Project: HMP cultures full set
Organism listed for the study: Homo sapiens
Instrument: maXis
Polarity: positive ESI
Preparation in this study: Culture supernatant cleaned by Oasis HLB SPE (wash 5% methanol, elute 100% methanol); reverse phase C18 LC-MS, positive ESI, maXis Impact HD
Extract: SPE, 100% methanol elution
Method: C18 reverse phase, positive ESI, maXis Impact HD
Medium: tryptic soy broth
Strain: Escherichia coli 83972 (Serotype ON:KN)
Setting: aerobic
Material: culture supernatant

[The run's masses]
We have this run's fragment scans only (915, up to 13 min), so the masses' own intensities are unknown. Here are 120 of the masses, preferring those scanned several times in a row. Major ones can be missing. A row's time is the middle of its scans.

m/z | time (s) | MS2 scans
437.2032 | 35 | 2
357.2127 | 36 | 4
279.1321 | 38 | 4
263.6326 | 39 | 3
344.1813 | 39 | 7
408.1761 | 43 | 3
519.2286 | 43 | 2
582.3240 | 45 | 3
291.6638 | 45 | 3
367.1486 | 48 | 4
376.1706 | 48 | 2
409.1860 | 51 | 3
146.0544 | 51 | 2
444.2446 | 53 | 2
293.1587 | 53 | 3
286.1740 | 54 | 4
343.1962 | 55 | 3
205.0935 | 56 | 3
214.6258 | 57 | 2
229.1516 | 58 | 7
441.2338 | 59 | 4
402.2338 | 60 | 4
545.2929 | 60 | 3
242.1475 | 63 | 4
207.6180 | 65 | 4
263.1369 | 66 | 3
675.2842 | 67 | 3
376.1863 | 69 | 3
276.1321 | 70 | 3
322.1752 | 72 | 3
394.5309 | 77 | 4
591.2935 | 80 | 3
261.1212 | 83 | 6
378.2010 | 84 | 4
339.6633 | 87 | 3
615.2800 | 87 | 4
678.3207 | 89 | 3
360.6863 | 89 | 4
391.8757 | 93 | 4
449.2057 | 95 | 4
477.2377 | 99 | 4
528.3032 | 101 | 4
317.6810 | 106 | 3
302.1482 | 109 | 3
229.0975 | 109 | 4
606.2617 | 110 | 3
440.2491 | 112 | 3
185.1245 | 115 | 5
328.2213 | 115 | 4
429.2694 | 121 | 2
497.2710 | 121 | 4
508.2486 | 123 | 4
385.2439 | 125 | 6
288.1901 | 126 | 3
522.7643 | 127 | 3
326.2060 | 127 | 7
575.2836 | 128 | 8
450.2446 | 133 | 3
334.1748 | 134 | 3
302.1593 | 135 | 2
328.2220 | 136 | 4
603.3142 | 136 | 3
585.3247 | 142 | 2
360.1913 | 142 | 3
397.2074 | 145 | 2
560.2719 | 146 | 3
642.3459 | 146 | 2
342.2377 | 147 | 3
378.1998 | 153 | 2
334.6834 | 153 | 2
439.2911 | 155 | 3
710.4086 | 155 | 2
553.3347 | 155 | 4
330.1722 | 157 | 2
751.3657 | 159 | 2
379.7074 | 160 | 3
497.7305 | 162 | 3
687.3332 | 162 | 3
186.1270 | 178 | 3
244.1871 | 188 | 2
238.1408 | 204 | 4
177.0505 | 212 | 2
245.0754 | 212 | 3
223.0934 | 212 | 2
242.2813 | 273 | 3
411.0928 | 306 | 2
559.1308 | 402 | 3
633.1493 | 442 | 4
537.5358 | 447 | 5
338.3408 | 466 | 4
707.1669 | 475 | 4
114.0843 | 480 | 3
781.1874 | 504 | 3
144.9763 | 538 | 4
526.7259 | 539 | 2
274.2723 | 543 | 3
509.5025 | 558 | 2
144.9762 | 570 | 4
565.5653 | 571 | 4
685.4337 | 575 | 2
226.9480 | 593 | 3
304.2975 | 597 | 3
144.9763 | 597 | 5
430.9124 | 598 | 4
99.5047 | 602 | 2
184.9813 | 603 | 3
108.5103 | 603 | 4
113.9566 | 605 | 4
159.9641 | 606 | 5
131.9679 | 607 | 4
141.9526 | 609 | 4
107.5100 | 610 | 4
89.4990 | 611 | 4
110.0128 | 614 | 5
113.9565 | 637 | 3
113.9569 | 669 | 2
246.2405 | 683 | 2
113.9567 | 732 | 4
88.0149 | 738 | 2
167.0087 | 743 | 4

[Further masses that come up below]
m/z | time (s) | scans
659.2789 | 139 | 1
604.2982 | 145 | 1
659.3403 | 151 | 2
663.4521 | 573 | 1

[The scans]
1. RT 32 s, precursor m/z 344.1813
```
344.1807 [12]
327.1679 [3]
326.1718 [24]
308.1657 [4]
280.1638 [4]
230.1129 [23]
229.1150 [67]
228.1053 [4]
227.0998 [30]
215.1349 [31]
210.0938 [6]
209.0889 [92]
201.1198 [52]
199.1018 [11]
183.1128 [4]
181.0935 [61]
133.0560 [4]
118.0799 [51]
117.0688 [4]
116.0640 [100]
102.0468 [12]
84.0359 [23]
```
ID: Ion C15H26N3O6+, likely [M+H]+ of C15H25N3O6; structure open.

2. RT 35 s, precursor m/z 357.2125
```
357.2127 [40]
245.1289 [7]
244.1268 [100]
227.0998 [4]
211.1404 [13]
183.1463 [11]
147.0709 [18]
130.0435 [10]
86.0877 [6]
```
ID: Tentatively Ile-Pro-Gln, CCC(C)C(N)C(=O)N1CCCC1C(=O)NC(CCC(N)=O)C(=O)O or a related isomer (C16H28N4O5, [M+H]+).
Peaks: m/z 357.2127 precursor | m/z 244.1268 C10H18N3O4+ (loss of C6H11NO) | m/z 211.1404 C6H19N4O4+ (loss of C10H10O)
Ranked candidates for C16H28N4O5 [M+H]+: Ile-Pro-Gln, CCC(C)C(N)C(=O)N1CCCC1C(=O)NC(CCC(N)=O)C(=O)O: 0.26 | Leu-Pro-Gln, CC(C)CC(N)C(=O)N1CCCC1C(=O)NC(CCC(N)=O)C(=O)O: 0.15 | not listed: 0.59

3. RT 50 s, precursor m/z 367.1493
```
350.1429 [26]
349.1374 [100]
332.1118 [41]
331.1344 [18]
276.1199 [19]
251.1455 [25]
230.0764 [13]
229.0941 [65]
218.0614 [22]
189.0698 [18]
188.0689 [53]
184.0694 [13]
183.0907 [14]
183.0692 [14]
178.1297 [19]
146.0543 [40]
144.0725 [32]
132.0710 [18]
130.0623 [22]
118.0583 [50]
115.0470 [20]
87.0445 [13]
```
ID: [M+H]+ of C17H22N2O7; probably 1-beta-D-Glucopyranosyl-L-tryptophan, NC(Cc1cn(C2OC(CO)C(O)C(O)C2O)c2ccccc12)C(=O)O or a near isomer. This scan alone may not settle the call.
Peaks: m/z 349.1374 C17H21N2O6+ (loss of H2O) | m/z 332.1118 C17H18NO6+ (loss of H2O + NH3) | m/z 230.0764 C10H14O6+• | m/z 229.0941 C10H15NO5+• | m/z 188.0689 C11H10NO2+ (loss of C6H13NO5) | m/z 183.0907 C12H11N2+ (loss of C5H12O7) | m/z 87.0445 C4H7O2+
Ranked candidates for C17H22N2O7 [M+H]+: 1-beta-D-Glucopyranosyl-L-tryptophan, NC(Cc1cn(C2OC(CO)C(O)C(O)C2O)c2ccccc12)C(=O)O: 0.45 | NC(Cc1c[nH]c2ccccc12)C(=O)OC1C(O)OC(CO)C(O)C1O: 0.05 | NC(Cc1c[nH]c2ccccc12)C(=O)OCC1OC(O)C(O)C(O)C1O: 0.03 | Tryptophan 2-C-mannoside, NC(Cc1c(C2OC(CO)C(O)C(O)C2O)[nH]c2ccccc12)C(=O)O: 0.03 | not listed: 0.44

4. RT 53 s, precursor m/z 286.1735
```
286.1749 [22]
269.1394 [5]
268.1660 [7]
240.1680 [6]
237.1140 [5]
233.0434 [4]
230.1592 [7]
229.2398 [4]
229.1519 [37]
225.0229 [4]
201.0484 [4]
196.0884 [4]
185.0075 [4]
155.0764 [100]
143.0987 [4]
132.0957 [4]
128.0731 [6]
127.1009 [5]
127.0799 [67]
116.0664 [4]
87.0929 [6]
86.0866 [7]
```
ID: Ion C13H24N3O4+, likely [M+H]+ of C13H23N3O4; structure open. Much of the strong signal is not assigned to this ion.

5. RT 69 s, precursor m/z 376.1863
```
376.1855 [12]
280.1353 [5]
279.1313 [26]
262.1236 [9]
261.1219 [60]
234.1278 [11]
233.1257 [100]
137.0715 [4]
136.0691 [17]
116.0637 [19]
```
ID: [M+H]+ of C19H25N3O5; probably Pro-Tyr-Pro, O=C(NC(Cc1ccc(O)cc1)C(=O)N1CCCC1C(=O)O)C1CCCN1 or a near isomer.
Peaks: m/z 376.1855 precursor | m/z 279.1313 C14H19N2O4+ (loss of C5H7NO) | m/z 261.1219 C14H17N2O3+ (loss of C5H9NO2)

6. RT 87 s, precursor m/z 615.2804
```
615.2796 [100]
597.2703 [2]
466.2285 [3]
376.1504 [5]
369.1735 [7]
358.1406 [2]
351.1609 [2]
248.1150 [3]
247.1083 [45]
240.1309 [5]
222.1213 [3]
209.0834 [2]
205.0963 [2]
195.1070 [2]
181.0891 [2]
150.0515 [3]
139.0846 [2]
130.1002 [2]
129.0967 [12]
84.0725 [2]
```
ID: Ion C26H43N6O9S+, likely [M+H]+ of C26H42N6O9S; structure open. Class: Polypeptides.
Peaks: m/z 615.2796 precursor | m/z 597.2703 C26H41N6O8S+ (loss of H2O) | m/z 247.1083 C13H15N2O3+ | m/z 205.0963 C11H13N2O2+ | m/z 181.0891 C7H17O3S+
Ranked candidates for C26H42N6O9S [M+H]+: CSCCC(NC(=O)C1CCCN1C(=O)C(CCC(=O)O)NC(=O)C(CCCCN)NC(=O)C1CCC(=O)N1)C(=O)O (in silico): 0.23 | not listed: 0.77

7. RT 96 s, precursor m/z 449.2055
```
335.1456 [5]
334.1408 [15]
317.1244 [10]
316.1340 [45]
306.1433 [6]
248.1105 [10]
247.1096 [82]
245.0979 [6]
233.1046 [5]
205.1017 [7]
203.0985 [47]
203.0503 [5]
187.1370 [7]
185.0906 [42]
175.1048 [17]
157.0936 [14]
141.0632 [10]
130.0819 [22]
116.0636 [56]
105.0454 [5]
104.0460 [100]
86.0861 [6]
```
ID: Tentatively CSCCC(NC(=O)C(NC(=O)C(N)C(C)O)C(C)O)C(=O)N1CCCC1C(=O)O or a related isomer (C18H32N4O7S, [M+H]+). Class: Carboxylic acids and derivatives.
Peaks: m/z 317.1244 C15H17N4O4+ | m/z 306.1433 C15H20N3O4+ | m/z 247.1096 C10H19N2O3S+ | m/z 245.0979 C15H17OS+ | m/z 233.1046 C8H17N4O2S+ | m/z 185.0906 C8H13N2O3+ | m/z 105.0454 C6H5N2+

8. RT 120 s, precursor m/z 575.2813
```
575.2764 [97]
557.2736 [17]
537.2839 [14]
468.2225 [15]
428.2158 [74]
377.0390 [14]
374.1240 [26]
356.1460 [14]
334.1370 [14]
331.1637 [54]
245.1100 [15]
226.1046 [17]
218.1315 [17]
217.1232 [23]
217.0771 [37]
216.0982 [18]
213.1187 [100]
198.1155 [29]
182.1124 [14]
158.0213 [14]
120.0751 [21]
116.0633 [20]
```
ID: Ion C27H39N6O8+, likely [M+H]+ of C27H38N6O8; structure open. This scan alone may not settle the call.
Peaks: m/z 575.2764 precursor | m/z 557.2736 C27H37N6O7+ (loss of H2O) | m/z 468.2225 C24H30N5O5+ (loss of C3H9NO3) | m/z 374.1240 C19H20NO7+ | m/z 331.1637 C18H23N2O4+ | m/z 245.1100 C5H17N4O7+ | m/z 217.1232 C14H17O2+ | m/z 216.0982 C8H14N3O4+ | m/z 213.1187 C5H17N4O5+ | m/z 198.1155 C13H14N2+• | m/z 182.1124 C5H16N3O4+
Ranked candidates for C27H38N6O8 [M+H]+: NC(=O)CCC(NC(=O)C1CCCN1C(=O)C1CCCN1C(=O)C(N)Cc1ccccc1)C(=O)NC(CO)C(=O)O: 0.29 | not listed: 0.71

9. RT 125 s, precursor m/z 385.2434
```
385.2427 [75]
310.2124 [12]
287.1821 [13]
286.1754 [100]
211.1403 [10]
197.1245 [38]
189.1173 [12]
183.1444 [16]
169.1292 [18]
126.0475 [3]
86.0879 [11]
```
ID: Ion C18H33N4O5+, likely [M+H]+ of C18H32N4O5; structure open. Class: Polypeptides.
Peaks: m/z 385.2427 precursor | m/z 310.2124 C16H28N3O3+ (loss of C2H5NO2) | m/z 286.1754 C13H24N3O4+ (loss of C5H9NO) | m/z 211.1403 C6H19N4O4+ (loss of C12H14O) | m/z 197.1245 C5H17N4O4+ (loss of C13H16O)
Ranked candidates for C18H32N4O5 [M+H]+: CC(C)CC(NC(=O)C1CCCN1C(=O)C(N)C(C)C)C(=O)NCC(=O)O (in silico): 0.07 | CCC(C)C(NC(=O)C1CCCN1C(=O)C(N)C(C)C)C(=O)NCC(=O)O (in silico): 0.04 | not listed: 0.89

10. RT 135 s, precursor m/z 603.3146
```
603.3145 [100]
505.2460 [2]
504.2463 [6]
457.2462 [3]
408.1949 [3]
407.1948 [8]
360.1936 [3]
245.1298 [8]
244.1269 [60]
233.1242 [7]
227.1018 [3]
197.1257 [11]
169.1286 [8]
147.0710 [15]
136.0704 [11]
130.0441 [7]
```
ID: [M+H]+ of C29H42N6O8; probably CC(C)C(N)C(=O)N1CCCC1C(=O)NC(Cc1ccc(O)cc1)C(=O)N1CCCC1C(=O)NC(CCC(N)=O)C(=O)O or a near isomer. Class: Polypeptides.
Peaks: m/z 603.3145 precursor | m/z 407.1948 C24H27N2O4+ (loss of C5H16N4O4) | m/z 360.1936 C24H26NO2+ | m/z 233.1242 C8H17N4O4+ | m/z 197.1257 C8H15N5O+• | m/z 136.0704 C3H10N3O3+

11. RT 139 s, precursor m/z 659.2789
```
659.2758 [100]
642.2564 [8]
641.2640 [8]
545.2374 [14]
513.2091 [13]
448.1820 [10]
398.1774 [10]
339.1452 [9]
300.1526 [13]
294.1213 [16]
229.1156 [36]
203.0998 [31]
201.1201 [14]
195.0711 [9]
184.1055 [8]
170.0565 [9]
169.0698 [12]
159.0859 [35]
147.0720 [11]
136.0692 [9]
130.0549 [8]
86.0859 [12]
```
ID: Tentatively NC(=O)CCC(NC(=O)C(CC(=O)O)NC(=O)C(Cc1c[nH]c2ccccc12)NC(=O)C1CCCN1C(=O)C(N)CC(N)=O)C(=O)O or a related isomer (C29H38N8O10, [M+H]+). Class: Polypeptides. This scan alone may not settle the call.
Peaks: m/z 659.2758 precursor | m/z 641.2640 C29H37N8O9+ (loss of H2O) | m/z 195.0711 C4H11N4O5+ | m/z 184.1055 C6H12N6O+• | m/z 170.0565 C6H8N3O3+ | m/z 169.0698 C5H13O6+

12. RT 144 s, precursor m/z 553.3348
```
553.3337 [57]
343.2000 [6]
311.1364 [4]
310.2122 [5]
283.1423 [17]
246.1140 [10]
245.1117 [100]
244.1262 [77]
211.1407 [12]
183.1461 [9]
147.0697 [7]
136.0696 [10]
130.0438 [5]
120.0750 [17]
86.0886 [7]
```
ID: Tentatively CC(C)CC(N)C(=O)N1CCCC1C(=O)NC(C(=O)N1CCCC1C(=O)NC(CCC(N)=O)C(=O)O)C(C)C or a related isomer (C26H44N6O7, [M+H]+).
Peaks: m/z 553.3337 precursor | m/z 343.2000 C20H27N2O3+ | m/z 310.2122 C16H28N3O3+ | m/z 283.1423 C17H19N2O2+ | m/z 245.1117 C10H17N2O5+ | m/z 244.1262 C5H18N5O6+ | m/z 211.1407 C6H19N4O4+

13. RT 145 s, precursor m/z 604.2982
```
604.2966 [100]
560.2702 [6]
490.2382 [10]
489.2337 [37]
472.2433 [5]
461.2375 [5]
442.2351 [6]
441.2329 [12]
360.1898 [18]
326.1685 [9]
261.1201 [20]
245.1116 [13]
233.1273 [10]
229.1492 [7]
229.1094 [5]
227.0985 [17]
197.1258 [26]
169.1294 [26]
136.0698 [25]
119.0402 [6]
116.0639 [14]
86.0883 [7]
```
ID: Tentatively beta-casochemotide-1, CC(C)C(NC(=O)C1CCCN1C(=O)C(N)Cc1ccc(O)cc1)C(=O)NC(CCC(=O)O)C(=O)N1CCCC1C(=O)O or a related isomer (C29H41N5O9, [M+H]+). Class: Polypeptides.
Peaks: m/z 604.2966 precursor | m/z 560.2702 C27H38N5O8+ (loss of C2H4O) | m/z 489.2337 C24H33N4O7+ (loss of C5H9NO2) | m/z 472.2433 C25H34N3O6+ (loss of C4H8N2O3) | m/z 461.2375 C23H33N4O6+ (loss of C6H9NO3) | m/z 441.2329 C20H33N4O7+ (loss of C9H9NO2) | m/z 360.1898 C19H26N3O4+ | m/z 245.1116 C10H17N2O5+ | m/z 233.1273 C13H17N2O2+ | m/z 227.0985 C5H15N4O6+ | m/z 197.1258 C8H15N5O+•

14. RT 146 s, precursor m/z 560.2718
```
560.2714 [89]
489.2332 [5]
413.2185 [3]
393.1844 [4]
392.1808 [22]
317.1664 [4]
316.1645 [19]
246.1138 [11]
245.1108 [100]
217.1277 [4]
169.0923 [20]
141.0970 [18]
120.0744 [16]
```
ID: [M+H]+ of C27H37N5O8; probably CC(N)C(=O)N1CCCC1C(=O)NC(Cc1ccccc1)C(=O)N1CCCC1C(=O)NC(CCC(=O)O)C(=O)O or a near isomer.
Peaks: m/z 560.2714 precursor | m/z 489.2332 C24H33N4O7+ (loss of C3H5NO) | m/z 392.1808 C19H26N3O6+ (loss of C8H12N2O2) | m/z 316.1645 C17H22N3O3+

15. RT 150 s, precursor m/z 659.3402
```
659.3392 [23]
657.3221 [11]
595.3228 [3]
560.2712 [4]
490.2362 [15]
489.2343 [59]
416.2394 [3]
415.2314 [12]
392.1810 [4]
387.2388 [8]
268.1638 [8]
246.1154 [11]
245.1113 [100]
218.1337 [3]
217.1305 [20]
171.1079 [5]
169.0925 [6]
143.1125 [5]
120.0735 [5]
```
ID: [M+H]+ of C32H46N6O9; probably CC(NC(=O)C(N)C(C)C)C(=O)N1CCCC1C(=O)NC(Cc1ccccc1)C(=O)N1CCCC1C(=O)NC(CCC(=O)O)C(=O)O or a near isomer. Class: Carboxylic acids and derivatives.
Peaks: m/z 659.3392 precursor | m/z 268.1638 C13H22N3O3+

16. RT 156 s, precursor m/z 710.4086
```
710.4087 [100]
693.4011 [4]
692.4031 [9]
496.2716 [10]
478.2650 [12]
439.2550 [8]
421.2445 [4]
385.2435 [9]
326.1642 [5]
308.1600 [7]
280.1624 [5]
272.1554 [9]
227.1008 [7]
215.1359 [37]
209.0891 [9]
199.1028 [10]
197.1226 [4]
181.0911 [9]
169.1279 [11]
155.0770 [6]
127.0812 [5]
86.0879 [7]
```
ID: Tentatively CC(C)CC(NC(=O)C(NC(=O)C1CCCN1C(=O)C(N)CCC(=O)O)C(C)C)C(=O)NCC(=O)N1CCCC1C(=O)NC(C(=O)O)C(C)C or a related isomer (C33H55N7O10, [M+H]+). Class: Polypeptides.
Peaks: m/z 710.4087 precursor | m/z 693.4011 C33H55N7O9+• | m/z 272.1554 C7H22N5O6+ | m/z 199.1028 C4H15N4O5+

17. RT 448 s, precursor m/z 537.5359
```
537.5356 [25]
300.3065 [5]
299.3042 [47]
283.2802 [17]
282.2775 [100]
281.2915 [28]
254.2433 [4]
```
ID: Tentatively N-[2-(hexadecanoylamino)ethyl]hexadecanamide, CCCCCCCCCCCCCCCC(=O)NCCNC(=O)CCCCCCCCCCCCCCC or a related isomer (C34H68N2O2, [M+H]+). Class: Fatty Acyls. This scan alone may not settle the call.
Peaks: m/z 537.5356 precursor | m/z 299.3042 C18H39N2O+ | m/z 282.2775 C18H36NO+

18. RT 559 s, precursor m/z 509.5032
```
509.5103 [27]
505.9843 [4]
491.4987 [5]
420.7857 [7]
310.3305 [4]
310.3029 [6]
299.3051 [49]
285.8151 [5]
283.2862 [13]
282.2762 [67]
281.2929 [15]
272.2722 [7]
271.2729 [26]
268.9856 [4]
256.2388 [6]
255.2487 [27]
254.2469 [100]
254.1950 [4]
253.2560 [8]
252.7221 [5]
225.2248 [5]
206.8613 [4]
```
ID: [M+H]+ of C32H64N2O2; probably N-[2-(tetradecanoylamino)ethyl]hexadecanamide, CCCCCCCCCCCCCCCC(=O)NCCNC(=O)CCCCCCCCCCCCC or a near isomer.
Peaks: m/z 299.3051 C18H39N2O+ | m/z 282.2762 C18H36NO+ | m/z 281.2929 C18H37N2+ | m/z 271.2729 C16H35N2O+ | m/z 254.2469 C16H32NO+

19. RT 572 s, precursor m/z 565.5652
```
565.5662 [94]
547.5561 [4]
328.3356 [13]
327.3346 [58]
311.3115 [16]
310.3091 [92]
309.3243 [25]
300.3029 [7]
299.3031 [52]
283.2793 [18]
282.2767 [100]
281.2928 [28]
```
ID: [M+H]+ of C36H72N2O2; probably N-[2-(hexadecanoylamino)ethyl]octadecanamide, CCCCCCCCCCCCCCCCCC(=O)NCCNC(=O)CCCCCCCCCCCCCCC or a near isomer. Class: Fatty Acyls.
Peaks: m/z 565.5662 precursor | m/z 547.5561 C36H71N2O+ (loss of H2O) | m/z 327.3346 C20H43N2O+ | m/z 310.3091 C20H40NO+ | m/z 309.3243 C20H41N2+ | m/z 299.3031 C18H39N2O+ | m/z 282.2767 C18H36NO+ | m/z 281.2928 C18H37N2+

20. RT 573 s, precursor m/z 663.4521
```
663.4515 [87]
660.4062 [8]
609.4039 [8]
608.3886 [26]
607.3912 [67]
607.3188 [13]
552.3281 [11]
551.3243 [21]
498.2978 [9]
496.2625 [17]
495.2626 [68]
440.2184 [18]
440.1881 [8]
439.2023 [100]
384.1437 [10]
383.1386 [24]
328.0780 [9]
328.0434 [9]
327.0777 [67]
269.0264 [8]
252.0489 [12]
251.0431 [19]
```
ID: [M+H]+ of C42H63O4P, probably Tris(2,4-di-tert-butylphenyl)phosphate, CC(C)(C)c1ccc(OP(=O)(Oc2ccc(C(C)(C)C)cc2C(C)(C)C)Oc2ccc(C(C)(C)C)cc2C(C)(C)C)c(C(C)(C)C)c1. Class: Organic phosphoric acids and derivatives.
Peaks: m/z 663.4515 precursor | m/z 609.4039 C38H58O4P+ (loss of C4H6) | m/z 607.3912 C38H56O4P+ (loss of C4H8) | m/z 551.3243 C34H48O4P+ (loss of C8H16) | m/z 495.2626 C30H40O4P+ (loss of C12H24) | m/z 439.2023 C26H32O4P+ | m/z 383.1386 C22H24O4P+
Ranked candidates for C42H63O4P [M+H]+: Tris(2,4-di-tert-butylphenyl)phosphate, CC(C)(C)c1ccc(OP(=O)(Oc2ccc(C(C)(C)C)cc2C(C)(C)C)Oc2ccc(C(C)(C)C)cc2C(C)(C)C)c(C(C)(C)C)c1: 0.80 | not listed: 0.20

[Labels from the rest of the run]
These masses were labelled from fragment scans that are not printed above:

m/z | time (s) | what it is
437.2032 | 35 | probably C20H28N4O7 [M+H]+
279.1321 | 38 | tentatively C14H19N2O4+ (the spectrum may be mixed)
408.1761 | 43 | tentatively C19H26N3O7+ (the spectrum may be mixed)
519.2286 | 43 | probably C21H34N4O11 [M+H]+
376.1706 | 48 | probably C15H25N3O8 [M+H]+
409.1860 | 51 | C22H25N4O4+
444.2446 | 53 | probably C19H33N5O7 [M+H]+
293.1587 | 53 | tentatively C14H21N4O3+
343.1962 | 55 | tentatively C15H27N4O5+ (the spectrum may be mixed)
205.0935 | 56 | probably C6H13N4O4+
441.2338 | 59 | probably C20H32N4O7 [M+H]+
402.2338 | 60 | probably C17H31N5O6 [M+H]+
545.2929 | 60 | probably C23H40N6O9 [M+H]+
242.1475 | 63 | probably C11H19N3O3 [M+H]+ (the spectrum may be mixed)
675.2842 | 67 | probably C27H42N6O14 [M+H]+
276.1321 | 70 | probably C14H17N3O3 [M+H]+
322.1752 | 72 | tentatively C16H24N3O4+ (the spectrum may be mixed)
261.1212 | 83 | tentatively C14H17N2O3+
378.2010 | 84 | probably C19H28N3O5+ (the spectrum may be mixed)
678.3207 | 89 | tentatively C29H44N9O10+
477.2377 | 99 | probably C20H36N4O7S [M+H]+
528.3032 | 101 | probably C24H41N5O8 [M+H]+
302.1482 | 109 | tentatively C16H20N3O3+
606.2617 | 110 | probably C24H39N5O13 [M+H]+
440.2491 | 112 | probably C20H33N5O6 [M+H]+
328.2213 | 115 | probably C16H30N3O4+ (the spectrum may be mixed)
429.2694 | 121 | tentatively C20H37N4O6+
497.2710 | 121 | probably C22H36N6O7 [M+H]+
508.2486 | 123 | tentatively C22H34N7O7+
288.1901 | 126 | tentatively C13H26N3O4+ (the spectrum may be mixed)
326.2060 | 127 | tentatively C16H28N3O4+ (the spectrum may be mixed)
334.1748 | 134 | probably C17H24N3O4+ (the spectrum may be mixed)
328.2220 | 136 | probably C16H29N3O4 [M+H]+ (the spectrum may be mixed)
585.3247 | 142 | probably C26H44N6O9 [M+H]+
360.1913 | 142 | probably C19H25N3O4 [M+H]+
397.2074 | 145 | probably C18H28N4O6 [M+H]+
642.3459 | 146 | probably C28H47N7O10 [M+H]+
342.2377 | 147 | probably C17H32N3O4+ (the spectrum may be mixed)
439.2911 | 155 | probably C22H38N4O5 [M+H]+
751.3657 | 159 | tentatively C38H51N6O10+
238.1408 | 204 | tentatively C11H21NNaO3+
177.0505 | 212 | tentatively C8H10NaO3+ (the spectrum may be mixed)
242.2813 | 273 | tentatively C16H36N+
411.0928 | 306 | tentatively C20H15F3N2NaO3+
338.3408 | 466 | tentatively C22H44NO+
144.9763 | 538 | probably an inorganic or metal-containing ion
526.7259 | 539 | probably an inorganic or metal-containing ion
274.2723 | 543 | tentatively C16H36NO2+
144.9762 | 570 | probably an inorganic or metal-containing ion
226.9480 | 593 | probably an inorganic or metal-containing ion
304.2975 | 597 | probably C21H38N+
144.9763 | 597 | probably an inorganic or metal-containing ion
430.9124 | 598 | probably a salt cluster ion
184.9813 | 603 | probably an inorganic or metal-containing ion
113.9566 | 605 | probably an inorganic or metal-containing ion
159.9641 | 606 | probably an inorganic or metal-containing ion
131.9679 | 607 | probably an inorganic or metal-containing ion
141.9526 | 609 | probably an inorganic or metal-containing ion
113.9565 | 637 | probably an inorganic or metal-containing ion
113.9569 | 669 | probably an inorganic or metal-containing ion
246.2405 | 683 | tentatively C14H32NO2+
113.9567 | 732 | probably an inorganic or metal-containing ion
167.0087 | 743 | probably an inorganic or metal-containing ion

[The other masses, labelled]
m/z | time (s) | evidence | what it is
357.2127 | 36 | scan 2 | tentatively Ile-Pro-Gln or an isomer, C16H28N4O5 [M+H]+
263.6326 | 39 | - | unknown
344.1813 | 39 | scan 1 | probably C15H25N3O6 [M+H]+
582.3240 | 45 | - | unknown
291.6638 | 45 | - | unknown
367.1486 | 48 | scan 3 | likely 1-beta-D-Glucopyranosyl-L-tryptophan or an isomer, C17H22N2O7 [M+H]+
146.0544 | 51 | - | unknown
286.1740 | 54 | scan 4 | probably C13H23N3O4 [M+H]+ (the spectrum may be mixed)
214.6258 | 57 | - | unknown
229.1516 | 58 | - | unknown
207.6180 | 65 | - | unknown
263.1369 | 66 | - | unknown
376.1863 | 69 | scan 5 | likely Pro-Tyr-Pro or an isomer, C19H25N3O5 [M+H]+
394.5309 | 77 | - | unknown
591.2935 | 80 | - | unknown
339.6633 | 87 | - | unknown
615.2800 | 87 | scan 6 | probably C26H42N6O9S [M+H]+
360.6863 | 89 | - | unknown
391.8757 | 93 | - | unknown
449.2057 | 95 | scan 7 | tentatively CSCCC(NC(=O)C(NC(=O)C(N)C(C)O)C(C)O)C(=O)N1CCCC1C(=O)O or an isomer, C18H32N4O7S [M+H]+
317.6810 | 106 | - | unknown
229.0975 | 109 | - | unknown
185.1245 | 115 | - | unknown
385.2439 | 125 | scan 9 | probably C18H32N4O5 [M+H]+
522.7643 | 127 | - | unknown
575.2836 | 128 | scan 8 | probably C27H38N6O8 [M+H]+
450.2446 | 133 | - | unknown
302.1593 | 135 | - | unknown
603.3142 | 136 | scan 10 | likely CC(C)C(N)C(=O)N1CCCC1C(=O)NC(Cc1ccc(O)cc1)C(=O)N1CCCC1C(=O)NC(CCC(N)=O)C(=O)O or an isomer, C29H42N6O8 [M+H]+
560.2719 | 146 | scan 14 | likely CC(N)C(=O)N1CCCC1C(=O)NC(Cc1ccccc1)C(=O)N1CCCC1C(=O)NC(CCC(=O)O)C(=O)O or an isomer, C27H37N5O8 [M+H]+
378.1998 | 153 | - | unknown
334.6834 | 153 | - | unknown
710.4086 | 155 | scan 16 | tentatively CC(C)CC(NC(=O)C(NC(=O)C1CCCN1C(=O)C(N)CCC(=O)O)C(C)C)C(=O)NCC(=O)N1CCCC1C(=O)NC(C(=O)O)C(C)C or an isomer, C33H55N7O10 [M+H]+
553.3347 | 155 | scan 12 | tentatively CC(C)CC(N)C(=O)N1CCCC1C(=O)NC(C(=O)N1CCCC1C(=O)NC(CCC(N)=O)C(=O)O)C(C)C or an isomer, C26H44N6O7 [M+H]+
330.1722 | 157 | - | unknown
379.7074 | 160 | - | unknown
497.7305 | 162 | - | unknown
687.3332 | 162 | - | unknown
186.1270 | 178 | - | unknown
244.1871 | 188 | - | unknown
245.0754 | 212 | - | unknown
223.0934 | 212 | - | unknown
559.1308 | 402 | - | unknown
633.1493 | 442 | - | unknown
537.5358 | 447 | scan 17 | tentatively N-[2-(hexadecanoylamino)ethyl]hexadecanamide or an isomer, C34H68N2O2 [M+H]+, usually a lab contaminant
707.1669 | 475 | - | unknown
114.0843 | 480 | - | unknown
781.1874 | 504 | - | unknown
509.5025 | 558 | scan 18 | likely N-[2-(tetradecanoylamino)ethyl]hexadecanamide or an isomer, C32H64N2O2 [M+H]+, usually a lab contaminant
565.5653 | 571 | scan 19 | likely N-[2-(hexadecanoylamino)ethyl]octadecanamide or an isomer, C36H72N2O2 [M+H]+, usually a lab contaminant
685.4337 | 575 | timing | probably [M+Na]+ of the molecule that gives 663.4521 (likely Tris(2,4-di-tert-butylphenyl)phosphate), usually a lab contaminant
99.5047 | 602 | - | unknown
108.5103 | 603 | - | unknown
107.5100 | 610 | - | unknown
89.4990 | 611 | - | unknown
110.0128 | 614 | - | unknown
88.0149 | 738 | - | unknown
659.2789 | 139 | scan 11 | tentatively NC(=O)CCC(NC(=O)C(CC(=O)O)NC(=O)C(Cc1c[nH]c2ccccc12)NC(=O)C1CCCN1C(=O)C(N)CC(N)=O)C(=O)O or an isomer, C29H38N8O10 [M+H]+
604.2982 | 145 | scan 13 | tentatively beta-casochemotide-1 or an isomer, C29H41N5O9 [M+H]+
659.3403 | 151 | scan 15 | likely CC(NC(=O)C(N)C(C)C)C(=O)N1CCCC1C(=O)NC(Cc1ccccc1)C(=O)N1CCCC1C(=O)NC(CCC(=O)O)C(=O)O or an isomer, C32H46N6O9 [M+H]+
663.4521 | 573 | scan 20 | likely Tris(2,4-di-tert-butylphenyl)phosphate, C42H63O4P [M+H]+, usually a lab contaminant

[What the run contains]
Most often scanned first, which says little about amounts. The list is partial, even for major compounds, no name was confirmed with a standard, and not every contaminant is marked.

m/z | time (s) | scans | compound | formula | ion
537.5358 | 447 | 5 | tentatively N-[2-(hexadecanoylamino)ethyl]hexadecanamide or an isomer, usually a lab contaminant | C34H68N2O2 | [M+H]+
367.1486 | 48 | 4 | likely 1-beta-D-Glucopyranosyl-L-tryptophan or an isomer | C17H22N2O7 | [M+H]+
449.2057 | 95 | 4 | tentatively CSCCC(NC(=O)C(NC(=O)C(N)C(C)O)C(C)O)C(=O)N1CCCC1C(=O)O or an isomer | C18H32N4O7S | [M+H]+
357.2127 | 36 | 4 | tentatively Ile-Pro-Gln or an isomer | C16H28N4O5 | [M+H]+
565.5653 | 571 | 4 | likely N-[2-(hexadecanoylamino)ethyl]octadecanamide or an isomer, usually a lab contaminant | C36H72N2O2 | [M+H]+
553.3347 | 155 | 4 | tentatively CC(C)CC(N)C(=O)N1CCCC1C(=O)NC(C(=O)N1CCCC1C(=O)NC(CCC(N)=O)C(=O)O)C(C)C or an isomer | C26H44N6O7 | [M+H]+
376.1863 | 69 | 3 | likely Pro-Tyr-Pro or an isomer | C19H25N3O5 | [M+H]+
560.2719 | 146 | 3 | likely CC(N)C(=O)N1CCCC1C(=O)NC(Cc1ccccc1)C(=O)N1CCCC1C(=O)NC(CCC(=O)O)C(=O)O or an isomer | C27H37N5O8 | [M+H]+
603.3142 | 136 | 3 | likely CC(C)C(N)C(=O)N1CCCC1C(=O)NC(Cc1ccc(O)cc1)C(=O)N1CCCC1C(=O)NC(CCC(N)=O)C(=O)O or an isomer | C29H42N6O8 | [M+H]+
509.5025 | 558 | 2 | likely N-[2-(tetradecanoylamino)ethyl]hexadecanamide or an isomer, usually a lab contaminant | C32H64N2O2 | [M+H]+
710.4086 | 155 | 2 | tentatively CC(C)CC(NC(=O)C(NC(=O)C1CCCN1C(=O)C(N)CCC(=O)O)C(C)C)C(=O)NCC(=O)N1CCCC1C(=O)NC(C(=O)O)C(C)C or an isomer | C33H55N7O10 | [M+H]+
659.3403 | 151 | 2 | likely CC(NC(=O)C(N)C(C)C)C(=O)N1CCCC1C(=O)NC(Cc1ccccc1)C(=O)N1CCCC1C(=O)NC(CCC(=O)O)C(=O)O or an isomer | C32H46N6O9 | [M+H]+
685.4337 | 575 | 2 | likely Tris(2,4-di-tert-butylphenyl)phosphate, usually a lab contaminant | C42H63O4P | probably [M+Na]+
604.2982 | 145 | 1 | tentatively beta-casochemotide-1 or an isomer | C29H41N5O9 | [M+H]+
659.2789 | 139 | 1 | tentatively NC(=O)CCC(NC(=O)C(CC(=O)O)NC(=O)C(Cc1c[nH]c2ccccc12)NC(=O)C1CCCN1C(=O)C(N)CC(N)=O)C(=O)O or an isomer | C29H38N8O10 | [M+H]+